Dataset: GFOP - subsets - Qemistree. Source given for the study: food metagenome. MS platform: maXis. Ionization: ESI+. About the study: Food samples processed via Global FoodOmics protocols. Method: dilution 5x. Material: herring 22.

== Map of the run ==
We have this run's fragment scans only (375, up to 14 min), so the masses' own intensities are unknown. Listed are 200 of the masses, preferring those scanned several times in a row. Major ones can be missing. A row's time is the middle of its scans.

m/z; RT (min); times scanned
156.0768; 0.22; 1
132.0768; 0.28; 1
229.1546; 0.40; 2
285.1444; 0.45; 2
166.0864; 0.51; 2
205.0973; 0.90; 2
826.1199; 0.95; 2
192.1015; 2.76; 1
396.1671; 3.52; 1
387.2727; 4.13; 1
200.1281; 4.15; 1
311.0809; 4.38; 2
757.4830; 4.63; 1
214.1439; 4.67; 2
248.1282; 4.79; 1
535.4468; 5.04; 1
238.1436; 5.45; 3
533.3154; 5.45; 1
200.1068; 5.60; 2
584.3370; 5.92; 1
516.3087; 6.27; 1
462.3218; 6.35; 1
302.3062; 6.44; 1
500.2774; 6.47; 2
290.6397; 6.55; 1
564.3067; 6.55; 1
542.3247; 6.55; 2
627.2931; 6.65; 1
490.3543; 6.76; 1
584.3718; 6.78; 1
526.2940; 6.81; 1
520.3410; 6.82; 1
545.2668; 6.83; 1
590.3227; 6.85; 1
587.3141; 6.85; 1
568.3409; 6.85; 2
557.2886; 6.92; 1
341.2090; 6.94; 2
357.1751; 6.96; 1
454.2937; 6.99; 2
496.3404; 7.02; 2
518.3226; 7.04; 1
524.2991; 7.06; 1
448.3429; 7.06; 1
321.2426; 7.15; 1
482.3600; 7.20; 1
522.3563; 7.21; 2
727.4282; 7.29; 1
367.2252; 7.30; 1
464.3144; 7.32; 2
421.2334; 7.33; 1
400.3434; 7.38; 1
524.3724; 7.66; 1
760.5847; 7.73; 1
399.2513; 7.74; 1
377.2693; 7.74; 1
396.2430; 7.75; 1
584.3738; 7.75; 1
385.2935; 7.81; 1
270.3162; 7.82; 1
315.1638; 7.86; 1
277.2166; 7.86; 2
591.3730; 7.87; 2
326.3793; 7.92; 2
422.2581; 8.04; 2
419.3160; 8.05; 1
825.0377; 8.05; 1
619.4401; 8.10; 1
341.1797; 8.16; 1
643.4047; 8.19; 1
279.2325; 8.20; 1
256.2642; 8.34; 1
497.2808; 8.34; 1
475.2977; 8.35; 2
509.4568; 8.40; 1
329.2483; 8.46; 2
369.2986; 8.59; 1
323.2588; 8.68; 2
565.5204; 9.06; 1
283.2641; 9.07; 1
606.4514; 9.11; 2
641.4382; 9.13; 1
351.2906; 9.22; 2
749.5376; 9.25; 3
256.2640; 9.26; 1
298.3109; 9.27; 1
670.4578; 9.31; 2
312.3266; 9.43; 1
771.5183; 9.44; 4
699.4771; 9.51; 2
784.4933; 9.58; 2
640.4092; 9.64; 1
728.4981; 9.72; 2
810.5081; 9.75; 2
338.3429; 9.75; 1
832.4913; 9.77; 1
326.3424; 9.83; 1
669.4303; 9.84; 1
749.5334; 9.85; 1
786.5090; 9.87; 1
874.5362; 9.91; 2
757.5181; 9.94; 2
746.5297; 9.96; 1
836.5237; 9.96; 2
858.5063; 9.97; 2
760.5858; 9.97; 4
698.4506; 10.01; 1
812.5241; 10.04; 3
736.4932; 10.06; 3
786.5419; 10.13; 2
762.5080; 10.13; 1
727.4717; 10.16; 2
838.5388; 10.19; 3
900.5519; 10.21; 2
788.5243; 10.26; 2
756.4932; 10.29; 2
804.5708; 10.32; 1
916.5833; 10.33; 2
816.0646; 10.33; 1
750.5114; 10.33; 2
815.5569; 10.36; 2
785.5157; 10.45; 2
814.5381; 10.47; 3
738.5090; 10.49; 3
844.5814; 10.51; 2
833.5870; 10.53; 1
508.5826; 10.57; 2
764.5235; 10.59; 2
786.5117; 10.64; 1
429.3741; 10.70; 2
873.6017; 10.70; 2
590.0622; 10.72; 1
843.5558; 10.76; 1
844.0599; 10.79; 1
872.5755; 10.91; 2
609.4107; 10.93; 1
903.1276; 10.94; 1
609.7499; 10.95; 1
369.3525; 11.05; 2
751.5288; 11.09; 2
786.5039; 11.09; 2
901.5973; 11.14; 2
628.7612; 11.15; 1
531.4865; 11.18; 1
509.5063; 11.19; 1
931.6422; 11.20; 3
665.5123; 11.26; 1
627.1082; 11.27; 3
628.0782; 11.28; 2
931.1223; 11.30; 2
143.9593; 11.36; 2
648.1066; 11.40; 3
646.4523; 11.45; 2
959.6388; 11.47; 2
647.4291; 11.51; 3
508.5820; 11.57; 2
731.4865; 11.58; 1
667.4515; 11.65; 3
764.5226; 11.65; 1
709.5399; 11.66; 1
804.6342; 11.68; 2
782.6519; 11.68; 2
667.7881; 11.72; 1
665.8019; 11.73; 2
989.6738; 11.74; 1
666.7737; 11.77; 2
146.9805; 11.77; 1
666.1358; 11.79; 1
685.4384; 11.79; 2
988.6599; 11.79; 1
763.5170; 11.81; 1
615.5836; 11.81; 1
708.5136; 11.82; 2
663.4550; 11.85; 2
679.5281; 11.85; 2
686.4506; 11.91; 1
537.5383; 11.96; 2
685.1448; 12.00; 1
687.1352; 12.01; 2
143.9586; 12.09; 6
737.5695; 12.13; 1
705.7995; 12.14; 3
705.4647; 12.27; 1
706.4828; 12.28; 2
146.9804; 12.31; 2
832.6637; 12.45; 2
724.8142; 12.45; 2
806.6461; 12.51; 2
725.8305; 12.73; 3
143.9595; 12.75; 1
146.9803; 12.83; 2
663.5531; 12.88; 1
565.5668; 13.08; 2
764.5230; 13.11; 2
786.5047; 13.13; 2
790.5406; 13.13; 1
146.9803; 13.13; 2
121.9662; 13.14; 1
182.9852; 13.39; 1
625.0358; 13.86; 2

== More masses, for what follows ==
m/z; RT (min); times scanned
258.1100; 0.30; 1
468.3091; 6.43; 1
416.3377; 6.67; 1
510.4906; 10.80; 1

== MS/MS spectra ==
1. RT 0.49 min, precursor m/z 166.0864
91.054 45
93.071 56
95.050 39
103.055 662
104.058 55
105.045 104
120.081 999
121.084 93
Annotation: Neutral formula C9H11NO2 ([M+H]+); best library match Phenylalanine, SMILES NC(Cc1ccccc1)C(=O)O. Stereochemistry is not determined. (Organic acids and derivatives / Carboxylic acids and derivatives).
Peak formulas, by exact mass:
120.081 C8H10N+ phenylalanine immonium
103.055 C8H7+ (CH5NO2 lost)
95.050 C6H7O+ (C3H5NO lost)
93.071 C7H9+ (*Cc1ccccc1)
91.054 C7H7+ benzyl/tropylium

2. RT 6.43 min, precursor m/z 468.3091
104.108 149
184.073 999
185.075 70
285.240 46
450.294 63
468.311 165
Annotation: Level 3: LPC 14:0 | C22H46NO7P | [M+H]+. Branching and the place of the chain on the backbone are not determined.
Peak formulas, by exact mass:
468.311 C22H47NO7P+ precursor
184.073 C5H15NO4P+
104.108 C5H14NO+

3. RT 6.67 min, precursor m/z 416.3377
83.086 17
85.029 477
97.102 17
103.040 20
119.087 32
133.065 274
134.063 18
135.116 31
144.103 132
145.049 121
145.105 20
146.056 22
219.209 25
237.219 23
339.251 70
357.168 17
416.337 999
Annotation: Lipid: CAR 16:0;O (C23H45NO5, [M+H]+).
Peak formulas, by exact mass:
416.337 C23H46NO5+ precursor
144.103 C7H14NO2+
133.065 C9H9O+
119.087 C9H11+
103.040 C4H7O3+
85.029 C4H5O2+

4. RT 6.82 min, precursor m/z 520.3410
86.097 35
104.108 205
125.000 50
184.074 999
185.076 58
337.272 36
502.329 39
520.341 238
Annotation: Level 3: LPC 18:2 | C26H50NO7P | [M+H]+.
Peak formulas, by exact mass:
520.341 C26H51NO7P+ precursor
184.074 C5H15NO4P+
125.000 C2H6O4P+
104.108 C5H14NO+

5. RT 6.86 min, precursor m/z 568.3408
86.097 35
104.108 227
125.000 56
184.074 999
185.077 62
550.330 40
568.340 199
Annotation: Lipid: LPC 22:6 (C30H50NO7P, [M+H]+).
Peak formulas, by exact mass:
568.340 C30H51NO7P+ precursor
184.074 C5H15NO4P+
125.000 C2H6O4P+
104.108 C5H14NO+

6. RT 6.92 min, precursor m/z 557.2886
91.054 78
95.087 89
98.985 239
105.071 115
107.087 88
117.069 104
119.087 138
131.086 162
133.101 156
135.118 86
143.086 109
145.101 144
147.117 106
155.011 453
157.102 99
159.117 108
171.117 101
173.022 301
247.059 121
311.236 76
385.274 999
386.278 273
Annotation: A weak lead: LPG 22:6, C28H45O9P, [M+H]+.
Peak formulas, by exact mass:
311.236 C15H36O4P+
247.059 C6H16O8P+
173.022 C3H10O6P+
171.117 C13H15+
159.117 C12H15+
157.102 C12H13+
155.011 C3H8O5P+
147.117 C11H15+
145.101 C11H13+
143.086 C11H11+
135.118 C10H15+
133.101 C10H13+
131.086 C10H11+
119.087 C9H11+
117.069 C9H9+
107.087 C8H11+
105.071 C8H9+
98.985 H4O4P+
95.087 C7H11+
91.054 C7H7+

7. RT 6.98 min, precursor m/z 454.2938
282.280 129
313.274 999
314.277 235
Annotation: lysophosphatidylethanolamine; LPE 16:0; C21H44NO7P; [M+H]+. The spectrum gives chain length, not branching or attachment site.
Peak formulas, by exact mass:
313.274 C19H37O3+
282.280 C18H36NO+

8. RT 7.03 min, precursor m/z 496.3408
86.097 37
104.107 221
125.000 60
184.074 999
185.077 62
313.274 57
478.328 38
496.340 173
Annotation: lysophosphatidylcholine; LPC 16:0; C24H50NO7P; [M+H]+.
Peak formulas, by exact mass:
496.340 C24H51NO7P+ precursor
313.274 C19H37O3+
184.074 C5H15NO4P+
125.000 C2H6O4P+
104.107 C5H14NO+

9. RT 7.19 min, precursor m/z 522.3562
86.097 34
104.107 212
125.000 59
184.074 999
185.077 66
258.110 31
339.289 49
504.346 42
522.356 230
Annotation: Lipid: LPC 18:1 (C26H52NO7P, [M+H]+). The chain is known only by its carbons and double bonds.
Peak formulas, by exact mass:
522.356 C26H53NO7P+ precursor
504.346 C26H51NO6P+ (H2O lost)
339.289 C21H39O3+
184.074 C5H15NO4P+
125.000 C2H6O4P+
104.107 C5H14NO+

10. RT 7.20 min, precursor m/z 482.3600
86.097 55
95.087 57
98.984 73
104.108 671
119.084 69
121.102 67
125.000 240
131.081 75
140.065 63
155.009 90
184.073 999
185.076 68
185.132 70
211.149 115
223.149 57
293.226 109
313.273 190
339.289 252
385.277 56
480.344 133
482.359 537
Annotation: Probably LPC O-16:0, C24H52NO6P, as [M+H]+.
Peak formulas, by exact mass:
482.359 C24H53NO6P+ precursor
339.289 C21H39O3+
293.226 C15H34O3P+
223.149 C17H19+
211.149 C16H19+
185.132 C14H17+
184.073 C5H15NO4P+
125.000 C2H6O4P+
121.102 C9H13+
104.108 C5H14NO+
95.087 C7H11+
86.097 C5H12N+

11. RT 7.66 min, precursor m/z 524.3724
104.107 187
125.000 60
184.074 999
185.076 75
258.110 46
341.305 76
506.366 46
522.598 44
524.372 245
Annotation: lysophosphatidylcholine; LPC 18:0; C26H54NO7P; [M+H]+.
Peak formulas, by exact mass:
524.372 C26H55NO7P+ precursor
341.305 C21H41O3+
184.074 C5H15NO4P+
125.000 C2H6O4P+
104.107 C5H14NO+

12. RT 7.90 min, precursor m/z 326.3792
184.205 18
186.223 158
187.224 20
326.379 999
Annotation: Didecyl-dimethylammonium, CCCCCCCCCC[N+](C)(C)CCCCCCCCCC or a close isomer (C22H48N, [M]+). Likely class: Organonitrogen compounds.
Peak formulas, by exact mass:
326.379 C22H48N+ precursor
186.223 C12H28N+

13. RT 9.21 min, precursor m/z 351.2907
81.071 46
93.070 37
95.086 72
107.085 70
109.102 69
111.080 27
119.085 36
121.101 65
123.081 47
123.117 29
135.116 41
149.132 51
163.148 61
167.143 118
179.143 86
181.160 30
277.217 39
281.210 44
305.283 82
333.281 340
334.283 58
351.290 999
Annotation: Tentatively 3,4-Dimethyl-5-pentyl-2-furanundecanoic acid, CCCCCc1oc(CCCCCCCCCCC(=O)O)c(C)c1C or a related isomer (C22H38O3, [M+H]+).
Candidates for C22H38O3 [M+H]+, with the chance of each:
3,4-Dimethyl-5-pentyl-2-furanundecanoic acid, CCCCCc1oc(CCCCCCCCCCC(=O)O)c(C)c1C: 0.41
11-(5-hexyl-4-methylfuran-2-yl)undecanoic acid, CCCCCCc1oc(CCCCCCCCCCC(=O)O)cc1C: 0.04
not listed: 0.55
Peak formulas, by exact mass:
351.290 C22H39O3+ precursor
333.281 C22H37O2+ (H2O lost)
277.217 C18H29O2+ (C4H10O lost)
179.143 C12H19O+
167.143 C11H19O+
135.116 C10H15+
123.117 C9H15+
123.081 C8H11O+
121.101 C9H13+
111.080 C7H11O+
109.102 C8H13+
107.085 C8H11+
95.086 C7H11+
93.070 C7H9+

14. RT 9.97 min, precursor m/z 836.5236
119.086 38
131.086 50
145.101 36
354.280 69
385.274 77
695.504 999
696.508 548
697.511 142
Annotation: [M+H]+ of PE 44:12, C49H74NO8P (rule-based lipid annotation).
Peak formulas, by exact mass:
354.280 C24H36NO+
131.086 C10H11+

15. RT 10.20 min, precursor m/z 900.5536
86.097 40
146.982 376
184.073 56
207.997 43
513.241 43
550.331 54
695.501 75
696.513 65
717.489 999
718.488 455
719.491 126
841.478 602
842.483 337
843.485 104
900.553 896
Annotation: Probably PC 44:12, C52H80NO8P, as [M+Na]+.
Peak formulas, by exact mass:
900.553 C52H80NNaO8P+ precursor
841.478 C49H71NaO8P+ (C3H9N lost)
146.982 C2H5NaO4P+
86.097 C5H12N+

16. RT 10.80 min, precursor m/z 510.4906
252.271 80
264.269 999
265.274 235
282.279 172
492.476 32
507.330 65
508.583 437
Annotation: Level 3: Cer 18:1;O2/14:0 | C32H63NO3 | [M+H]+.
Peak formulas, by exact mass:
264.269 C18H34N+

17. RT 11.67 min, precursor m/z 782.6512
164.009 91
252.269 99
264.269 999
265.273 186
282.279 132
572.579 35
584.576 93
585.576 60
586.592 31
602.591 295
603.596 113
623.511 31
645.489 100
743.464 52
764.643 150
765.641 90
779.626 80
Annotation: The fragments point to hexosylceramide: HexCer 18:1;O2/22:1, C46H87NO8, [M+H]+.
Peak formulas, by exact mass:
764.643 C46H86NO7+ (H2O lost)
602.591 C40H76NO2+
282.279 C18H36NO+
264.269 C18H34N+
252.269 C17H34N+

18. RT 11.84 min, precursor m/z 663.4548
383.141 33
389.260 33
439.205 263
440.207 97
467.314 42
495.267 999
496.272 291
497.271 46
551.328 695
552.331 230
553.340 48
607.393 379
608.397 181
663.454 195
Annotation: Neutral formula C42H63O4P ([M+H]+); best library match Tris(2,4-di-tert-butylphenyl)phosphate, SMILES CC(C)(C)c1ccc(OP(=O)(Oc2ccc(C(C)(C)C)cc2C(C)(C)C)Oc2ccc(C(C)(C)C)cc2C(C)(C)C)c(C(C)(C)C)c1.
Peak formulas, by exact mass:
663.454 C42H64O4P+ precursor
607.393 C38H56O4P+ (C4H8 lost)
551.328 C34H48O4P+
495.267 C30H40O4P+
439.205 C26H32O4P+
383.141 C22H24O4P+

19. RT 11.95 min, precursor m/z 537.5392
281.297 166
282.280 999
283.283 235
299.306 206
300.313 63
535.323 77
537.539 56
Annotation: [M+H]+ of C34H68N2O2; probably N-[2-(hexadecanoylamino)ethyl]hexadecanamide, CCCCCCCCCCCCCCCC(=O)NCCNC(=O)CCCCCCCCCCCCCCC or a near isomer. Likely class: Fatty Acyls.
Peak formulas, by exact mass:
537.539 C34H69N2O2+ precursor
299.306 C18H39N2O+
282.280 C18H36NO+
281.297 C18H37N2+

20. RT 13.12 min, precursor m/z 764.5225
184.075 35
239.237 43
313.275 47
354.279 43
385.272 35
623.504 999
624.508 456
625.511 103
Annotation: PE 38:6, C43H74NO8P, [M+H]+; phosphatidylethanolamine by its class-specific fragments.
Peak formulas, by exact mass:
313.275 C19H37O3+
239.237 C16H31O+

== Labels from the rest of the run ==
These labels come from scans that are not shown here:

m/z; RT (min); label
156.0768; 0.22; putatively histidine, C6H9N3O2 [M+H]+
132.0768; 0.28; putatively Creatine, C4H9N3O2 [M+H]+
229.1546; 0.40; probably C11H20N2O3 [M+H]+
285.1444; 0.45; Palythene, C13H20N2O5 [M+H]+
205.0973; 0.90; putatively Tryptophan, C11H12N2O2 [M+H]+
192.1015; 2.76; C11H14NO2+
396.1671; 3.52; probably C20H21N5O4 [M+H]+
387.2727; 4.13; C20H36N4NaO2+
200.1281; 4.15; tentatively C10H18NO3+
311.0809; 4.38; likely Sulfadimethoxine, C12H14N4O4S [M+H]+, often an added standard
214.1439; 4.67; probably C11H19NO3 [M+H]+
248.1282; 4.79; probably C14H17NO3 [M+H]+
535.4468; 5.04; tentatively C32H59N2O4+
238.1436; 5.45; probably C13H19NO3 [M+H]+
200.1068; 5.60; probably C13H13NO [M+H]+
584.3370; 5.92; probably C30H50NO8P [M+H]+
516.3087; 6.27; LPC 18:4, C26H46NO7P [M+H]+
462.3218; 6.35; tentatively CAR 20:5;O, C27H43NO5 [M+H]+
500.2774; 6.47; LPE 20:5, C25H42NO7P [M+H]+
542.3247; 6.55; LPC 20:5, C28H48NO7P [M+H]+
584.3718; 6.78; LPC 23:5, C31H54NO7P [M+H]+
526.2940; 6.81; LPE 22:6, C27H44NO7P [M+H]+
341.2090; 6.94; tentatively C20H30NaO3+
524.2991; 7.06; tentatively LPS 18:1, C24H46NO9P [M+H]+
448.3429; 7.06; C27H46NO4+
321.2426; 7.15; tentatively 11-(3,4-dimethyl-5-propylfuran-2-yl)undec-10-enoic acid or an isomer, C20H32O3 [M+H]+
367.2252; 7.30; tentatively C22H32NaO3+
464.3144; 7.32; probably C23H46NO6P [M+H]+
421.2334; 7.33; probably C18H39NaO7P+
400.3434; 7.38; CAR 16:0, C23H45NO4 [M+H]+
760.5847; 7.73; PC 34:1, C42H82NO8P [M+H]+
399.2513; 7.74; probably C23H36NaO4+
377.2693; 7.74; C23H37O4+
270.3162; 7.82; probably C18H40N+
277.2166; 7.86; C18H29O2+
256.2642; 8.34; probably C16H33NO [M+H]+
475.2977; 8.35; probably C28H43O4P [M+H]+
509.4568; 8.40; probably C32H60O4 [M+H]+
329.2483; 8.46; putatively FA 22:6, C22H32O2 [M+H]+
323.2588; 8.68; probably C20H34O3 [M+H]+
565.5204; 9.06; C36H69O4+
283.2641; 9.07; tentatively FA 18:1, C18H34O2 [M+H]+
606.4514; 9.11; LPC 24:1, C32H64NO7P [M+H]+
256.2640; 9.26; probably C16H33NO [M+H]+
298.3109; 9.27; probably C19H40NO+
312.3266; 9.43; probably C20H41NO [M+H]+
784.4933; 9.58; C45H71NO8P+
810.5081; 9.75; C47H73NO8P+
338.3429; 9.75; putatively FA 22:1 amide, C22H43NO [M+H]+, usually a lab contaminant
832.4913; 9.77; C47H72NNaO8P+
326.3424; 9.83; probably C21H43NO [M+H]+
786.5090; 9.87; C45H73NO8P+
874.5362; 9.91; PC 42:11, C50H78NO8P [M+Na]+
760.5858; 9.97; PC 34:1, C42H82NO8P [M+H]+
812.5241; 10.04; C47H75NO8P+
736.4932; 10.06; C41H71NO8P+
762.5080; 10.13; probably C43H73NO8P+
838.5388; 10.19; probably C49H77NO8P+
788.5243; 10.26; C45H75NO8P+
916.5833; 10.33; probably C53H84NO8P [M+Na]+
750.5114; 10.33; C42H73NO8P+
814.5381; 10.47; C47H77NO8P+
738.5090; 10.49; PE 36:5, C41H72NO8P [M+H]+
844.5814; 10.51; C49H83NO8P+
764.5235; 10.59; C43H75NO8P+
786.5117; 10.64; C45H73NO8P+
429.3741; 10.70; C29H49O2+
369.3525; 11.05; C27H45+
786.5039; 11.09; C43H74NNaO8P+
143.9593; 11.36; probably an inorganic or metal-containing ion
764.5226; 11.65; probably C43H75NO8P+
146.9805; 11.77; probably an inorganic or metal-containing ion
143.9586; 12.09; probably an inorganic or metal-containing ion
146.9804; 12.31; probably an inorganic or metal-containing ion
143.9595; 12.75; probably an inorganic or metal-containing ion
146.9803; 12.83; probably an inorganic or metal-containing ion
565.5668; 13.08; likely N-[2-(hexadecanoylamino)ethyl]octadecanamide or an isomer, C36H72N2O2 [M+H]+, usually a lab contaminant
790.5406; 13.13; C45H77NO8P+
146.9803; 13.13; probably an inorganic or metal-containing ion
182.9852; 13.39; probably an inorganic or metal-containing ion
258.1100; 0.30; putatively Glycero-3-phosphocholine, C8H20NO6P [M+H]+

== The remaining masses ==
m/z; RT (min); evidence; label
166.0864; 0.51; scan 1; putatively Phenylalanine, C9H11NO2 [M+H]+
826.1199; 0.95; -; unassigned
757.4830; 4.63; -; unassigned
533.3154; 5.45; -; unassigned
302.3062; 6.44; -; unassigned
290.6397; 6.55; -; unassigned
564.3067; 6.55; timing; probably [M+Na]+ of the molecule that gives 542.3247 (LPC 20:5)
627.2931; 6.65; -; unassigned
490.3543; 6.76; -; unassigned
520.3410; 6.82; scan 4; LPC 18:2, C26H50NO7P [M+H]+
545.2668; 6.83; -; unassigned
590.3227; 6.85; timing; probably [M+Na]+ of the molecule that gives 568.3409 (LPC 22:6)
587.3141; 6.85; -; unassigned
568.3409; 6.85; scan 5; LPC 22:6, C30H50NO7P [M+H]+
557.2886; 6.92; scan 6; tentatively LPG 22:6, C28H45O9P [M+H]+
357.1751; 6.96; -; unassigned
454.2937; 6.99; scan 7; LPE 16:0, C21H44NO7P [M+H]+
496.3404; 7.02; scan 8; LPC 16:0, C24H50NO7P [M+H]+
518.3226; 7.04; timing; probably [M+Na]+ of the molecule that gives 496.3404 (LPC 16:0)
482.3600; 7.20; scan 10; likely LPC O-16:0, C24H52NO6P [M+H]+
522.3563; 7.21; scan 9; LPC 18:1, C26H52NO7P [M+H]+
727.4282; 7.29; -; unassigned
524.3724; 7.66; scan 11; LPC 18:0, C26H54NO7P [M+H]+
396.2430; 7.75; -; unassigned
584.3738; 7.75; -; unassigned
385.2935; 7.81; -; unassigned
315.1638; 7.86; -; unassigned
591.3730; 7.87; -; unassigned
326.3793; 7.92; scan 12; Didecyl-dimethylammonium or an isomer, C22H48N [M]+, usually a lab contaminant
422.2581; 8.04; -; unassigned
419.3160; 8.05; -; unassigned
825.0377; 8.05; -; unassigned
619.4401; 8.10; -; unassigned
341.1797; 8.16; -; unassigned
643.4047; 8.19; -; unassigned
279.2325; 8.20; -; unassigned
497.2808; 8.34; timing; probably [M+Na]+ of the molecule that gives 475.2977 (C28H43O4P)
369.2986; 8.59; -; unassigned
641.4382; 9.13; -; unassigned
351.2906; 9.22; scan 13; tentatively 3,4-Dimethyl-5-pentyl-2-furanundecanoic acid or an isomer, C22H38O3 [M+H]+
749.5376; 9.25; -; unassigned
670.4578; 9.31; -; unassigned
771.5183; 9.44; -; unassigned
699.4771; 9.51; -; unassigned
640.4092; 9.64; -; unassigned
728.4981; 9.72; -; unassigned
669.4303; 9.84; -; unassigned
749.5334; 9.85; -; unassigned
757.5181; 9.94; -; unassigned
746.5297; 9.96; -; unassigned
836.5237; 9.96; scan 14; PE 44:12, C49H74NO8P [M+H]+
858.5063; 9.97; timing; probably [M+Na]+ of the molecule that gives 836.5237 (PE 44:12)
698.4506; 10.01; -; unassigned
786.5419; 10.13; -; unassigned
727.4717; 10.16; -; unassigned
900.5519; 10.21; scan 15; likely PC 44:12, C52H80NO8P [M+Na]+
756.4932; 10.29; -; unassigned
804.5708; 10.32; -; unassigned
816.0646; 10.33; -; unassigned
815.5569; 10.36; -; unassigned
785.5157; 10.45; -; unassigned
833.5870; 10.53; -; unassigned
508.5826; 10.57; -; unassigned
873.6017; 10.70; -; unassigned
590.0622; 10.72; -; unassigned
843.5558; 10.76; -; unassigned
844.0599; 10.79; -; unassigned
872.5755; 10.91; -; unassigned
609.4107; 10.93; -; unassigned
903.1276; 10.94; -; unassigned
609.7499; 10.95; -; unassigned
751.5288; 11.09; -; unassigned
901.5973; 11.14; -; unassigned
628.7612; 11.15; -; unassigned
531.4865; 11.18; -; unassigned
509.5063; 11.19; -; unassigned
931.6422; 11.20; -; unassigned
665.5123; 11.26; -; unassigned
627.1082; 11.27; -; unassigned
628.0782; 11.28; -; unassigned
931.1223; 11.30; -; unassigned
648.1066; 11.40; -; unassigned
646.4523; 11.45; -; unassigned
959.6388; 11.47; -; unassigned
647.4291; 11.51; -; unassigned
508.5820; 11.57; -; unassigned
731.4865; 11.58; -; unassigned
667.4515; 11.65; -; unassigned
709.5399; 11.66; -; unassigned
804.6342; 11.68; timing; probably [M+Na]+ of the molecule that gives 782.6519 (HexCer 18:1;O2/22:1)
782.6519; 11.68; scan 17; HexCer 18:1;O2/22:1, C46H87NO8 [M+H]+
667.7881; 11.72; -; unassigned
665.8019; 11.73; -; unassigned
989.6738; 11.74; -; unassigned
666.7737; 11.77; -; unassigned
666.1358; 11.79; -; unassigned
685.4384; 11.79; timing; probably [M+Na]+ of the molecule that gives 663.4550 (putatively Tris(2,4-di-tert-butylphenyl)phosphate), usually a lab contaminant
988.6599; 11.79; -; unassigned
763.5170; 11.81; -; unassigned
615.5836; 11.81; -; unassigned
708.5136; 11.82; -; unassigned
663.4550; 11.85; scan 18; putatively Tris(2,4-di-tert-butylphenyl)phosphate, C42H63O4P [M+H]+, usually a lab contaminant
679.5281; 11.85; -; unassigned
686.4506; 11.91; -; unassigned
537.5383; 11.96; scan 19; likely N-[2-(hexadecanoylamino)ethyl]hexadecanamide or an isomer, C34H68N2O2 [M+H]+, usually a lab contaminant
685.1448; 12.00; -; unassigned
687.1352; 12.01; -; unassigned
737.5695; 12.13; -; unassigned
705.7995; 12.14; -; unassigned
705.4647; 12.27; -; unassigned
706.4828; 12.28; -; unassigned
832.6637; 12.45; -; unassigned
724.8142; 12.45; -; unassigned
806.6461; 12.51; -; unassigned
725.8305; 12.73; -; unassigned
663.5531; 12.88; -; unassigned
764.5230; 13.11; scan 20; PE 38:6, C43H74NO8P [M+H]+
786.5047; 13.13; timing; probably [M+Na]+ of the molecule that gives 764.5230 (PE 38:6)
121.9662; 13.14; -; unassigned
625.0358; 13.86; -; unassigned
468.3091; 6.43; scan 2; LPC 14:0, C22H46NO7P [M+H]+
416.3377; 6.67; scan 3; CAR 16:0;O, C23H45NO5 [M+H]+
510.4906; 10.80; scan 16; Cer 18:1;O2/14:0, C32H63NO3 [M+H]+

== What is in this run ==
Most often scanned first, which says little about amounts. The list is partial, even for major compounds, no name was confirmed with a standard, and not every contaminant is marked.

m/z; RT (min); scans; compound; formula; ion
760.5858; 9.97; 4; PC 34:1; C42H82NO8P; [M+H]+
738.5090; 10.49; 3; PE 36:5; C41H72NO8P; [M+H]+
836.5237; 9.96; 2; PE 44:12; C49H74NO8P; [M+H]+
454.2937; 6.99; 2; LPE 16:0; C21H44NO7P; [M+H]+
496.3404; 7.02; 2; LPC 16:0; C24H50NO7P; [M+H]+
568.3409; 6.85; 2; LPC 22:6; C30H50NO7P; [M+H]+
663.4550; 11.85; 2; putatively Tris(2,4-di-tert-butylphenyl)phosphate, usually a lab contaminant; C42H63O4P; [M+H]+
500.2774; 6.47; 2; LPE 20:5; C25H42NO7P; [M+H]+
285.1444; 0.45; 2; Palythene; C13H20N2O5; [M+H]+
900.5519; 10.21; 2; likely PC 44:12; C52H80NO8P; [M+Na]+
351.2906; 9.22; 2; tentatively 3,4-Dimethyl-5-pentyl-2-furanundecanoic acid or an isomer; C22H38O3; [M+H]+
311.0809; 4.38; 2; likely Sulfadimethoxine, often an added standard; C12H14N4O4S; [M+H]+
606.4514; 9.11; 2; LPC 24:1; C32H64NO7P; [M+H]+
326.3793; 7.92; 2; Didecyl-dimethylammonium or an isomer, usually a lab contaminant; C22H48N; [M]+
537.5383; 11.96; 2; likely N-[2-(hexadecanoylamino)ethyl]hexadecanamide or an isomer, usually a lab contaminant; C34H68N2O2; [M+H]+
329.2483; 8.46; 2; putatively FA 22:6; C22H32O2; [M+H]+
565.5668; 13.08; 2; likely N-[2-(hexadecanoylamino)ethyl]octadecanamide or an isomer, usually a lab contaminant; C36H72N2O2; [M+H]+
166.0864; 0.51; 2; putatively Phenylalanine; C9H11NO2; [M+H]+
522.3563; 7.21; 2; LPC 18:1; C26H52NO7P; [M+H]+
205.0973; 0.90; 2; putatively Tryptophan; C11H12N2O2; [M+H]+
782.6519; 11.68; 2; HexCer 18:1;O2/22:1; C46H87NO8; [M+H]+
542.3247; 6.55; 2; LPC 20:5; C28H48NO7P; [M+H]+
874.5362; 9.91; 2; PC 42:11; C50H78NO8P; [M+Na]+
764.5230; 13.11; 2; PE 38:6; C43H74NO8P; [M+H]+
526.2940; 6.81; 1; LPE 22:6; C27H44NO7P; [M+H]+
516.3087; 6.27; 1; LPC 18:4; C26H46NO7P; [M+H]+
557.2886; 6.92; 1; tentatively LPG 22:6; C28H45O9P; [M+H]+
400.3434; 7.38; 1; CAR 16:0; C23H45NO4; [M+H]+
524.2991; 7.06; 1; tentatively LPS 18:1; C24H46NO9P; [M+H]+
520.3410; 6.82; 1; LPC 18:2; C26H50NO7P; [M+H]+
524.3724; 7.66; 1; LPC 18:0; C26H54NO7P; [M+H]+
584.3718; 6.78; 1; LPC 23:5; C31H54NO7P; [M+H]+
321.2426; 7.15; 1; tentatively 11-(3,4-dimethyl-5-propylfuran-2-yl)undec-10-enoic acid or an isomer; C20H32O3; [M+H]+
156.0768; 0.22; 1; putatively histidine; C6H9N3O2; [M+H]+
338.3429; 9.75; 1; putatively FA 22:1 amide, usually a lab contaminant; C22H43NO; [M+H]+
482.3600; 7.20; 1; likely LPC O-16:0; C24H52NO6P; [M+H]+
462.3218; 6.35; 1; tentatively CAR 20:5;O; C27H43NO5; [M+H]+
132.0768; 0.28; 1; putatively Creatine; C4H9N3O2; [M+H]+
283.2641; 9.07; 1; tentatively FA 18:1; C18H34O2; [M+H]+
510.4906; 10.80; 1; Cer 18:1;O2/14:0; C32H63NO3; [M+H]+
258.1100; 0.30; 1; putatively Glycero-3-phosphocholine; C8H20NO6P; [M+H]+
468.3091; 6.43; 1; LPC 14:0; C22H46NO7P; [M+H]+
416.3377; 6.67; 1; CAR 16:0;O; C23H45NO5; [M+H]+